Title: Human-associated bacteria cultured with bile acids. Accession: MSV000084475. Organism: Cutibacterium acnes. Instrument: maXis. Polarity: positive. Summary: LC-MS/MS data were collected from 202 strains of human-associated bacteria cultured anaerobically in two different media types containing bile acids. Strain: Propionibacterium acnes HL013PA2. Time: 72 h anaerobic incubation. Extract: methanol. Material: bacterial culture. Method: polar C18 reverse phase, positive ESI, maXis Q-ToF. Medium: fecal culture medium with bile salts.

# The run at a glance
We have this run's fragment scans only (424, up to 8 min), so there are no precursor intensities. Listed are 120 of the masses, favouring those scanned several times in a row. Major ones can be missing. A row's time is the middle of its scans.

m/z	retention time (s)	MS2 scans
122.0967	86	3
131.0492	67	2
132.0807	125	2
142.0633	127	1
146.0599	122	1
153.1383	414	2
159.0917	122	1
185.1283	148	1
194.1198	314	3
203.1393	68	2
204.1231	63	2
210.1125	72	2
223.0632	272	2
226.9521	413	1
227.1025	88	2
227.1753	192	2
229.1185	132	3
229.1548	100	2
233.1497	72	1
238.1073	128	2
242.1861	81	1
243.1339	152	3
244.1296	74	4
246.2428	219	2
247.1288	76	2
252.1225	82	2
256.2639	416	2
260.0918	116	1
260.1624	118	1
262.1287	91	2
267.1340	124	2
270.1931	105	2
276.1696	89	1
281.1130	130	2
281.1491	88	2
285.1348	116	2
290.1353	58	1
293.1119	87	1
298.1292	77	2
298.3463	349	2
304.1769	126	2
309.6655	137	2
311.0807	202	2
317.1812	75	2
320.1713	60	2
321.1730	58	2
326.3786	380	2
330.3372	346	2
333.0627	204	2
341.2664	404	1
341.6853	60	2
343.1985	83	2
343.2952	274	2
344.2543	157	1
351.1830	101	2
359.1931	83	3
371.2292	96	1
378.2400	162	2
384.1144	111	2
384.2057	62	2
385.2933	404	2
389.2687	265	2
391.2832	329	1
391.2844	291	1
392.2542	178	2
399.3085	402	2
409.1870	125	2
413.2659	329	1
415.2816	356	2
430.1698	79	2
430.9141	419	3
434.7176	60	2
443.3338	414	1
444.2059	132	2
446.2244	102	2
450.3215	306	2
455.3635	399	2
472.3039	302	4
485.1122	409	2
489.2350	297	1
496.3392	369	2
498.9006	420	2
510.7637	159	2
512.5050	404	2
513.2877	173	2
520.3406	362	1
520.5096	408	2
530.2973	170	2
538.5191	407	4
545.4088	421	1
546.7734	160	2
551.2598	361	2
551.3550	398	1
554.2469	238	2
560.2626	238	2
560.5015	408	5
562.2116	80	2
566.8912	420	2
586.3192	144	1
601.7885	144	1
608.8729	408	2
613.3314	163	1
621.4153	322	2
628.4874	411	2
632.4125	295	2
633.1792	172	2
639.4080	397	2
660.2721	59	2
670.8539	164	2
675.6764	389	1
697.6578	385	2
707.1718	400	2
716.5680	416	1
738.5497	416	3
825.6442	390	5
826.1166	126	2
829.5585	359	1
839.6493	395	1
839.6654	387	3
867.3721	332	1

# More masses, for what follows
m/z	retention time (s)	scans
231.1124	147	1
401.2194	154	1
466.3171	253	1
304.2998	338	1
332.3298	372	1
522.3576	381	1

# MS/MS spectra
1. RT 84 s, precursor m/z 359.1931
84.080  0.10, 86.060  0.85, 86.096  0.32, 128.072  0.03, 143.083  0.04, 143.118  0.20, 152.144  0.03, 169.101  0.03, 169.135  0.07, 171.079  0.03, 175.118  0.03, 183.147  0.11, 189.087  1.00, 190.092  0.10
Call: Likely formula C15H26N4O6 ([M+H]+, ion C15H27N4O6+). Likely class: Carboxylic acids and derivatives.
Peaks: 84.080 C5H10N+; 86.060 C4H8NO+; 86.096 C5H12N+; 143.118 C7H15N2O+; 189.087 C7H13N2O4+
Chance of each structure for C15H26N4O6 [M+H]+: CC(C)CC(NC(=O)CN)C(=O)N1CC(O)CC1C(=O)NCC(=O)O (in silico): 0.10; CCC(C)C(NC(=O)CN)C(=O)N1CC(O)CC1C(=O)NCC(=O)O (in silico): 0.04; none of these: 0.86

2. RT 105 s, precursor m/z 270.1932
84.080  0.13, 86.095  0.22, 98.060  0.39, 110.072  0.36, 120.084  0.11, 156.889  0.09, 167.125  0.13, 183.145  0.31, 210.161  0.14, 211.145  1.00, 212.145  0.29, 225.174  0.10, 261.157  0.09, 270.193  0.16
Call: Likely formula C12H23N5O2 ([M+H]+, ion C12H24N5O2+). This scan alone may not settle the call.
Peaks: 84.080 C5H10N+; 98.060 C5H8NO+; 110.072 C5H8N3+; 210.161 C11H20N3O+ (loss of CH4N2O); 211.145 C11H19N2O2+ (loss of CH5N3); 270.193 precursor
Chance of each structure for C12H23N5O2 [M+H]+: cyclo(L-Leu-Arg), CC(C)CC1NC(=O)C(CCCNC(=N)N)NC1=O: 0.25; CCC(C)C1NC(=O)C(CCCNC(=N)N)NC1=O (in silico): 0.03; none of these: 0.72

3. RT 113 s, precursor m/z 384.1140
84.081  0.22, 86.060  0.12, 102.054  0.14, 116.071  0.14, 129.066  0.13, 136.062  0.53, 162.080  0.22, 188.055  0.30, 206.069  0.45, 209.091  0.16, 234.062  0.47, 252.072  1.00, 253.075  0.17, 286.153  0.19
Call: [M+H]+ of C14H17N5O8, probably S-N6-succinyladenosine, O=C(O)CC(Nc1ncnc2c1ncn2C1OC(CO)C(O)C1O)C(=O)O.
Peaks: 84.081 C5H10N+; 86.060 C4H8NO+; 116.071 C5H10NO2+; 129.066 C5H9N2O2+; 136.062 C5H6N5+ protonated adenine; 188.055 C7H10NO5+; 206.069 C10H10N2O3+•; 252.072 C9H10N5O4+
Chance of each structure for C14H17N5O8 [M+H]+: S-N6-succinyladenosine, O=C(O)CC(Nc1ncnc2c1ncn2C1OC(CO)C(O)C1O)C(=O)O: 0.82; none of these: 0.18

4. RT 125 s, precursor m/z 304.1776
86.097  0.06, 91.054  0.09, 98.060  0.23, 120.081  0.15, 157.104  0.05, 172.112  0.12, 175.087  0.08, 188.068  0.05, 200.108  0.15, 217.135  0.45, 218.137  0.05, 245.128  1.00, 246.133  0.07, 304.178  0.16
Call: Likely N=C(N)NCCCC1NC(=O)C(Cc2ccccc2)NC1=O or a close isomer (C15H21N5O2, [M+H]+). Likely class: Carboxylic acids and derivatives.
Peaks: 86.097 C5H12N+; 91.054 C7H7+; 98.060 C5H8NO+; 120.081 C8H10N+; 172.112 C12H14N+; 175.087 C10H11N2O+; 200.108 C13H14NO+; 245.128 C14H17N2O2+ (loss of CH5N3); 304.178 precursor

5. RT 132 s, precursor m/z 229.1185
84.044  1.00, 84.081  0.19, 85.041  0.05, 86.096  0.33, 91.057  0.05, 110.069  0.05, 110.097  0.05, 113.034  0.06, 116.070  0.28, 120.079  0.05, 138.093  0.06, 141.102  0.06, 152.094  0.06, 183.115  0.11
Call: Likely formula C10H16N2O4 ([M+H]+, ion C10H17N2O4+). Likely class: Carboxylic acids and derivatives.
Peaks: 84.044 C4H6NO+; 84.081 C5H10N+; 86.096 C5H12N+; 110.097 C7H12N+; 113.034 C4H5N2O2+; 116.070 C5H10NO2+; 141.102 C7H13N2O+ (loss of C3H4O3)

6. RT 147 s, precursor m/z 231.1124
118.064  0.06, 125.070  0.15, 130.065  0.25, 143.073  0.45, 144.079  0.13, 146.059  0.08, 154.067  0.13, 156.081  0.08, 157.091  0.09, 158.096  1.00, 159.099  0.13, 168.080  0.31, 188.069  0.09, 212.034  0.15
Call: Likely Tetrahydroharman-3-carboxylic acid, CC1NC(C(=O)O)Cc2c1[nH]c1ccccc21 or a close isomer (C13H14N2O2, [M+H]+). This scan alone may not settle the call.
Peaks: 118.064 C8H8N+; 130.065 C9H8N+; 143.073 C10H9N+•; 156.081 C11H10N+ (loss of C2H5NO2); 158.096 C11H12N+ (loss of C2H3NO2)
Chance of each structure for C13H14N2O2 [M+H]+: Tetrahydroharman-3-carboxylic acid, CC1NC(C(=O)O)Cc2c1[nH]c1ccccc21: 0.48; CC1c2c([nH]c3ccccc23)CNC1C(=O)O: 0.04; CC1NCC(C(=O)O)c2c1[nH]c1ccccc21: 0.04; none of these: 0.44

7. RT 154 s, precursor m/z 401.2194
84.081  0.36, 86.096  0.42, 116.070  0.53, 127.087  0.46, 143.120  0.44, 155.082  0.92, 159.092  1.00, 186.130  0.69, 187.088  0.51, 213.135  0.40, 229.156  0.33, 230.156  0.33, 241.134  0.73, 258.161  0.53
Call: Tentatively CC(C)C(NC(=O)C(N)Cc1c[nH]c2ccccc12)C(=O)N1CCCC1C(=O)O or a related isomer (C21H28N4O4, [M+H]+). Likely class: Carboxylic acids and derivatives.
Peaks: 84.081 C5H10N+; 86.096 C5H12N+; 116.070 C5H10NO2+; 127.087 C6H11N2O+; 155.082 C7H11N2O2+; 159.092 C10H11N2+; 187.088 C11H11N2O+; 213.135 C9H17N4O2+; 229.156 C11H21N2O3+; 241.134 C15H17N2O+

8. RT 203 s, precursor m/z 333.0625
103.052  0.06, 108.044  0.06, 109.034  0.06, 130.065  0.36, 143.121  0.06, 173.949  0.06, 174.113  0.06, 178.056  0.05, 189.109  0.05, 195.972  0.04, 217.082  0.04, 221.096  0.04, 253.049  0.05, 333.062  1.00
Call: Likely Sulfadimethoxine, COc1cc(NS(=O)(=O)c2ccc(N)cc2)nc(OC)n1 or a close isomer (C12H14N4O4S, [M+Na]+). This ion alone may not settle the call.
Peaks: 108.044 C6H6NO+; 130.065 C9H8N+; 178.056 C9H10N2S+•; 217.082 C9H12N3NaO2+•; 333.062 precursor

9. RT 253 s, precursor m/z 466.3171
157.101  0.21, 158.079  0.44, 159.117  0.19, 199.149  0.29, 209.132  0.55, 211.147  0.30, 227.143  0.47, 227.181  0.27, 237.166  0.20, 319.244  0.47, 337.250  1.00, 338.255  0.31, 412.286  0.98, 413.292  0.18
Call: [M+H]+ of C26H43NO6, probably glycocholic acid, CC(CCC(=O)NCC(=O)O)C1CCC2C3C(O)CC4CC(O)CCC4(C)C3CC(O)C12C. Likely class: Steroids and steroid derivatives.
Peaks: 157.101 C12H13+; 159.117 C12H15+; 199.149 C15H19+; 209.132 C16H17+; 211.147 C16H19+; 227.143 C16H19O+; 319.244 C24H31+; 412.286 C26H38NO3+ (loss of 3 H2O)
Chance of each structure for C26H43NO6 [M+H]+: glycocholic acid, CC(CCC(=O)NCC(=O)O)C1CCC2C3C(O)CC4CC(O)CCC4(C)C3CC(O)C12C: 0.86; none of these: 0.14

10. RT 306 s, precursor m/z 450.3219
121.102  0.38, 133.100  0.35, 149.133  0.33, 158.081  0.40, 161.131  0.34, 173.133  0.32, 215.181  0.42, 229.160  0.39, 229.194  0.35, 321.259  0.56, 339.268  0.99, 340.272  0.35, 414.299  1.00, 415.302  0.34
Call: [M+H]+ of C26H43NO5, probably Glycoursodeoxycholic acid, CC(CCC(=O)NCC(=O)O)C1CCC2C3C(O)CC4CC(O)CCC4(C)C3CCC12C. Likely class: Steroids and steroid derivatives.
Peaks: 121.102 C9H13+; 133.100 C10H13+; 149.133 C11H17+; 158.081 C7H12NO3+; 173.133 C13H17+; 215.181 C16H23+; 229.160 C16H21O+; 321.259 C24H33+; 339.268 C24H35O+; 414.299 C26H40NO3+ (loss of 2 H2O)
Chance of each structure for C26H43NO5 [M+H]+: Glycoursodeoxycholic acid, CC(CCC(=O)NCC(=O)O)C1CCC2C3C(O)CC4CC(O)CCC4(C)C3CCC12C: 0.81; glycodeoxycholic acid, CC(CCC(=O)NCC(=O)O)C1CCC2C3CCC4CC(O)CCC4(C)C3CC(O)C12C: 0.03; none of these: 0.16

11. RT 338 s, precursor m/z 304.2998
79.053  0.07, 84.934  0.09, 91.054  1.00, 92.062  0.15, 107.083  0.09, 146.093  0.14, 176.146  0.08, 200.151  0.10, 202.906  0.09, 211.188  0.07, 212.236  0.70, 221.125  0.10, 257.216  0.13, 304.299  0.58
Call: Likely Benzododecinium, CCCCCCCCCCCC[N+](C)(C)Cc1ccccc1 or a close isomer (C21H38N, [M]+). Likely class: Benzene and substituted derivatives. This scan alone may not settle the call.
Peaks: 91.054 C7H7+; 92.062 C7H8+•; 304.299 precursor

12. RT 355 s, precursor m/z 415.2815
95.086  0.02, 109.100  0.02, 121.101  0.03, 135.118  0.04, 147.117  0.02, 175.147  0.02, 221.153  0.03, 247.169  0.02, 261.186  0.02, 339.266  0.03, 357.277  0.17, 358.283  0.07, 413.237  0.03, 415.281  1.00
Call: Level 3: C24H40O4 | [M+Na]+ | ChenoDeoxyCholic acid or isomer | CC(CCC(=O)O)C1CCC2C3C(O)CC4CC(O)CCC4(C)C3CCC12C The spectrum does not separate it from Isodeoxycholic acid (CC(CCC(=O)O)C1CCC2C3C(O)CC4CCCCC4(C)C3CC(O)C12C). (Lipids and lipid-like molecules / Steroids and steroid derivatives).
Peaks: 95.086 C7H11+; 121.101 C9H13+; 135.118 C10H15+; 147.117 C11H15+; 175.147 C13H19+; 221.153 C14H21O2+; 247.169 C16H23O2+; 261.186 C17H25O2+; 415.281 precursor

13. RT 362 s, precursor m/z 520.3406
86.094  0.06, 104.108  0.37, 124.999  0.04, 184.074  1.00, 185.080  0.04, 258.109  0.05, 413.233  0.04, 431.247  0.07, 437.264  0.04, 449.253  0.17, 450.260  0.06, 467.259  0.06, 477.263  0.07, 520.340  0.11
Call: Lipid: LPC 18:2 (C26H50NO7P, [M+H]+). Double-bond position and branching are not determined.
Peaks: 104.108 C5H14NO+; 184.074 C5H15NO4P+; 437.264 C21H42O7P+ (loss of C5H9N); 450.260 C21H41NO7P+ (loss of C5H10); 520.340 precursor

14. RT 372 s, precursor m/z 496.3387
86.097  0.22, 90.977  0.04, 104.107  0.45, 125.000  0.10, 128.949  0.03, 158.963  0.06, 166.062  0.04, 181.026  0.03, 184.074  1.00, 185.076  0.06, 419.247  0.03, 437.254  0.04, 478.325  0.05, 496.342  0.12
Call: Fragments are those of a lysophosphatidylcholine. Mass fits LPC 16:0, C24H50NO7P, as [M+H]+.
Peaks: 86.097 C5H12N+; 104.107 C5H14NO+; 125.000 C2H6O4P+; 184.074 C5H15NO4P+; 496.342 precursor

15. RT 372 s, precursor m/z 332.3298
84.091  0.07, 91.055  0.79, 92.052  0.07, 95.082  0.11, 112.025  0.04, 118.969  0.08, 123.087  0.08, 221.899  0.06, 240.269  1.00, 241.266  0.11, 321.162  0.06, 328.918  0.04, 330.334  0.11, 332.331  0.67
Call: Likely Benzyl-dimethyl-tetradecylammonium, CCCCCCCCCCCCCC[N+](C)(C)Cc1ccccc1 or a close isomer (C23H42N, [M]+). Likely class: Benzene and substituted derivatives. This scan alone may not settle the call.
Peaks: 91.055 C7H7+; 240.269 C16H34N+ (loss of C7H8); 332.331 precursor
Chance of each structure for C23H42N [M]+: Benzyl-dimethyl-tetradecylammonium, CCCCCCCCCCCCCC[N+](C)(C)Cc1ccccc1: 0.35; benzyl-dodecyl-methyl-propylazanium, CCCCCCCCCCCC[N+](C)(CCC)Cc1ccccc1: 0.03; none of these: 0.62

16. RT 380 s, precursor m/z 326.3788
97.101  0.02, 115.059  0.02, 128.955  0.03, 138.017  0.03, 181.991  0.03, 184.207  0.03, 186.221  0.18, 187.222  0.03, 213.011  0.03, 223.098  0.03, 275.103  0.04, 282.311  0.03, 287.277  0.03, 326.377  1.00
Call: Likely Didecyl-dimethylammonium, CCCCCCCCCC[N+](C)(C)CCCCCCCCCC or a close isomer (C22H48N, [M]+).

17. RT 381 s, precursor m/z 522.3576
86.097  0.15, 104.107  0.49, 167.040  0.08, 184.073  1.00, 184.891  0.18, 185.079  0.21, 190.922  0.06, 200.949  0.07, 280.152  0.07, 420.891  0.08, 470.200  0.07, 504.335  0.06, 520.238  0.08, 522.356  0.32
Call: Fragments are those of a lysophosphatidylcholine. Mass fits LPC 18:1, C26H52NO7P, as [M+H]+. Double-bond position and branching are not determined.
Peaks: 86.097 C5H12N+; 104.107 C5H14NO+; 184.073 C5H15NO4P+; 522.356 precursor

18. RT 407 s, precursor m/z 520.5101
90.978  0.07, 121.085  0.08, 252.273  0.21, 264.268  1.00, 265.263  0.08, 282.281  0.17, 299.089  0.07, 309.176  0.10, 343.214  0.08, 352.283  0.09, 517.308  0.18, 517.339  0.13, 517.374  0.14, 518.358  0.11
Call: Fragments are those of a ceramide. Mass fits Cer 18:1;O2/16:0, C34H67NO3, as [M+H-H2O]+.
Peaks: 264.268 C18H34N+

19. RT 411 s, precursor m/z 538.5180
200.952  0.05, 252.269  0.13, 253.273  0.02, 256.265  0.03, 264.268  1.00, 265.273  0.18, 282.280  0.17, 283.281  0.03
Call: The fragments point to ceramide: Cer 18:1;O2/16:0, C34H67NO3, [M+H]+.
Peaks: 252.269 C17H34N+; 264.268 C18H34N+; 282.280 C18H36NO+

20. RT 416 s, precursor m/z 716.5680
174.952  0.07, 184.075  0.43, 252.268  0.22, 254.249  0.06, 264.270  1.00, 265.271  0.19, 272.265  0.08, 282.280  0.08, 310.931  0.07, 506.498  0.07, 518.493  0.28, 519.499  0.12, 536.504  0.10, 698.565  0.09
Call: Level 3: C40H77NO9 | [M+H]+ | HexCer 34:1;O3 or isomer. Only the total of carbons and double bonds is known. Compound class: hexosylceramide.
Peaks: 184.075 C12H10NO+; 252.268 C17H34N+; 254.249 C16H32NO+; 264.270 C18H34N+; 282.280 C18H36NO+; 518.493 C34H64NO2+; 536.504 C34H66NO3+

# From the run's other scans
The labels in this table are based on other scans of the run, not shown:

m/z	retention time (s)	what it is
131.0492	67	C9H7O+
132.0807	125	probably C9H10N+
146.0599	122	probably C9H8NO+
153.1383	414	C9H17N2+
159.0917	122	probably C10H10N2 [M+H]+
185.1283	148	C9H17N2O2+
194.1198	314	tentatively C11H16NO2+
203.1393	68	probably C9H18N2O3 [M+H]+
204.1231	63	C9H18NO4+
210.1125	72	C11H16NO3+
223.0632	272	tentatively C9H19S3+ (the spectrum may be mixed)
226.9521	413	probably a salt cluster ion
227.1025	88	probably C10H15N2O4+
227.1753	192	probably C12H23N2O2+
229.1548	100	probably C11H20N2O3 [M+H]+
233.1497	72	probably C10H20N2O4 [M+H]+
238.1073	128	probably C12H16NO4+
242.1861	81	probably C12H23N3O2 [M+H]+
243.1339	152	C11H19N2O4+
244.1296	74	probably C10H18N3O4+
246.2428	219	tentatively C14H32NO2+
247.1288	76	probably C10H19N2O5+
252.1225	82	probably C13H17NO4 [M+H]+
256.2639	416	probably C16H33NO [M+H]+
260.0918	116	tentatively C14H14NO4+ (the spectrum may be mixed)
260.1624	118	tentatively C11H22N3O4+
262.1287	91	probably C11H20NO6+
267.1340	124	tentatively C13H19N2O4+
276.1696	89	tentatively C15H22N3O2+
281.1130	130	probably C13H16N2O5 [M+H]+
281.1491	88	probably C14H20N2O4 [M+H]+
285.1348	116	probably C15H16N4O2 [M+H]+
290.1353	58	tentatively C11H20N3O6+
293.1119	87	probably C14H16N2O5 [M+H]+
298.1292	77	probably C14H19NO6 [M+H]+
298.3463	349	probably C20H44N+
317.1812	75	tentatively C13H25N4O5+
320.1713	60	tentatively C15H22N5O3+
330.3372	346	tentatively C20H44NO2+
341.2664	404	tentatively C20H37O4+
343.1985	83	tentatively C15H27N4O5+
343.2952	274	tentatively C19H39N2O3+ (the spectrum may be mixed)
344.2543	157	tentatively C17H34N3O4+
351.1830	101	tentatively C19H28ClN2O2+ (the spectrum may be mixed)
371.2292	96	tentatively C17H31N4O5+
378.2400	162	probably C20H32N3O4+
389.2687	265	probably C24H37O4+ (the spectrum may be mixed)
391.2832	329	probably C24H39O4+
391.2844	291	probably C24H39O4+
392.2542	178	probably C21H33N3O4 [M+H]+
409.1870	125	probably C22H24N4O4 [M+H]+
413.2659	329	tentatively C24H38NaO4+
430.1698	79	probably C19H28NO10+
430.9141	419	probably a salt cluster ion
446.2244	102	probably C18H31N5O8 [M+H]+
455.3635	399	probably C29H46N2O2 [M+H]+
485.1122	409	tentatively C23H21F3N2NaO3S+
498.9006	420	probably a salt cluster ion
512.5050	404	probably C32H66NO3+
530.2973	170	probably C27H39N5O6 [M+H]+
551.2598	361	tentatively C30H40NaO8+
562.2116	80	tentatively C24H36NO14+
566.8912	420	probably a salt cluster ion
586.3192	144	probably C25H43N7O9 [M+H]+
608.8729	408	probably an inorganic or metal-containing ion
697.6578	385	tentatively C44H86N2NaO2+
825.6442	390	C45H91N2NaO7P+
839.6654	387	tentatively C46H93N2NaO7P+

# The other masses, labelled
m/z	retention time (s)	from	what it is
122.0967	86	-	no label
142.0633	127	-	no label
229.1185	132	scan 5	probably C10H16N2O4 [M+H]+
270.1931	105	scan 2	probably C12H23N5O2 [M+H]+
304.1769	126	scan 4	likely N=C(N)NCCCC1NC(=O)C(Cc2ccccc2)NC1=O or an isomer, C15H21N5O2 [M+H]+
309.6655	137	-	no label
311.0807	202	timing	probably [M+H]+ of the molecule that gives 333.0627 (likely Sulfadimethoxine or an isomer), often an added standard
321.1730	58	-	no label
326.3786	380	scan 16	likely Didecyl-dimethylammonium or an isomer, C22H48N [M]+, usually a lab contaminant
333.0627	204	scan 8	likely Sulfadimethoxine or an isomer, C12H14N4O4S [M+Na]+, often an added standard
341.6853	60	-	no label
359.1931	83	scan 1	probably C15H26N4O6 [M+H]+
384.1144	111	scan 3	likely S-N6-succinyladenosine, C14H17N5O8 [M+H]+
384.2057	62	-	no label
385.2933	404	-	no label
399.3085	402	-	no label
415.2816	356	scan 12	tentatively ChenoDeoxyCholic acid or an isomer, C24H40O4 [M+Na]+
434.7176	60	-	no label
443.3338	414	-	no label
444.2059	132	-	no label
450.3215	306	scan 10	likely Glycoursodeoxycholic acid, C26H43NO5 [M+H]+
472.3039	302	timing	probably [M+Na]+ of the molecule that gives 450.3215 (likely Glycoursodeoxycholic acid)
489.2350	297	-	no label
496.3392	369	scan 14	LPC 16:0, C24H50NO7P [M+H]+
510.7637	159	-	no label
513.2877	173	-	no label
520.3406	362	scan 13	LPC 18:2, C26H50NO7P [M+H]+
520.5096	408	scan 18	Cer 18:1;O2/16:0, C34H67NO3 [M+H-H2O]+
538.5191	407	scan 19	Cer 18:1;O2/16:0, C34H67NO3 [M+H]+
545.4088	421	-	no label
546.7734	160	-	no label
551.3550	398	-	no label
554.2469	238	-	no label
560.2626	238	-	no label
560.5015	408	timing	probably [M+Na]+ of the molecule that gives 538.5191 (Cer 18:1;O2/16:0)
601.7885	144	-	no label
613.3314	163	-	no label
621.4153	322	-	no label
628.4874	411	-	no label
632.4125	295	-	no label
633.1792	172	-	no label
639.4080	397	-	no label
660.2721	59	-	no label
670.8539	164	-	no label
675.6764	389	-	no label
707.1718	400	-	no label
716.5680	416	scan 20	tentatively HexCer 34:1;O3 or an isomer, C40H77NO9 [M+H]+
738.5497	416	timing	probably [M+Na]+ of the molecule that gives 716.5680 (tentatively HexCer 34:1;O3 or an isomer)
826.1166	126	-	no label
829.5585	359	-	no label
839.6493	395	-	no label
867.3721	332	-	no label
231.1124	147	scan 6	likely Tetrahydroharman-3-carboxylic acid or an isomer, C13H14N2O2 [M+H]+
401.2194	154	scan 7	tentatively CC(C)C(NC(=O)C(N)Cc1c[nH]c2ccccc12)C(=O)N1CCCC1C(=O)O or an isomer, C21H28N4O4 [M+H]+
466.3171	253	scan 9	likely glycocholic acid, C26H43NO6 [M+H]+
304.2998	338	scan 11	likely Benzododecinium or an isomer, C21H38N [M]+, usually a lab contaminant
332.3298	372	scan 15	likely Benzyl-dimethyl-tetradecylammonium or an isomer, C23H42N [M]+, usually a lab contaminant
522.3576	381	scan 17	LPC 18:1, C26H52NO7P [M+H]+

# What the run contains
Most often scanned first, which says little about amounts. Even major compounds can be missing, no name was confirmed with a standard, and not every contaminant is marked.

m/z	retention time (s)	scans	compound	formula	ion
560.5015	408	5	Cer 18:1;O2/16:0	C34H67NO3	probably [M+Na]+
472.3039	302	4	likely Glycoursodeoxycholic acid	C26H43NO5	probably [M+Na]+
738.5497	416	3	tentatively HexCer 34:1;O3 or an isomer	C40H77NO9	probably [M+Na]+
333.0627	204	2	likely Sulfadimethoxine or an isomer, often an added standard	C12H14N4O4S	[M+Na]+
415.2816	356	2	tentatively ChenoDeoxyCholic acid or an isomer	C24H40O4	[M+Na]+
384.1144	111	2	likely S-N6-succinyladenosine	C14H17N5O8	[M+H]+
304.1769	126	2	likely N=C(N)NCCCC1NC(=O)C(Cc2ccccc2)NC1=O or an isomer	C15H21N5O2	[M+H]+
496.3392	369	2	LPC 16:0	C24H50NO7P	[M+H]+
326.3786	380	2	likely Didecyl-dimethylammonium or an isomer, usually a lab contaminant	C22H48N	[M]+
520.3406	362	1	LPC 18:2	C26H50NO7P	[M+H]+
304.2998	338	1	likely Benzododecinium or an isomer, usually a lab contaminant	C21H38N	[M]+
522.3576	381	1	LPC 18:1	C26H52NO7P	[M+H]+
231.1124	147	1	likely Tetrahydroharman-3-carboxylic acid or an isomer	C13H14N2O2	[M+H]+
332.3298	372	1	likely Benzyl-dimethyl-tetradecylammonium or an isomer, usually a lab contaminant	C23H42N	[M]+
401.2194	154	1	tentatively CC(C)C(NC(=O)C(N)Cc1c[nH]c2ccccc12)C(=O)N1CCCC1C(=O)O or an isomer	C21H28N4O4	[M+H]+
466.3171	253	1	likely glycocholic acid	C26H43NO6	[M+H]+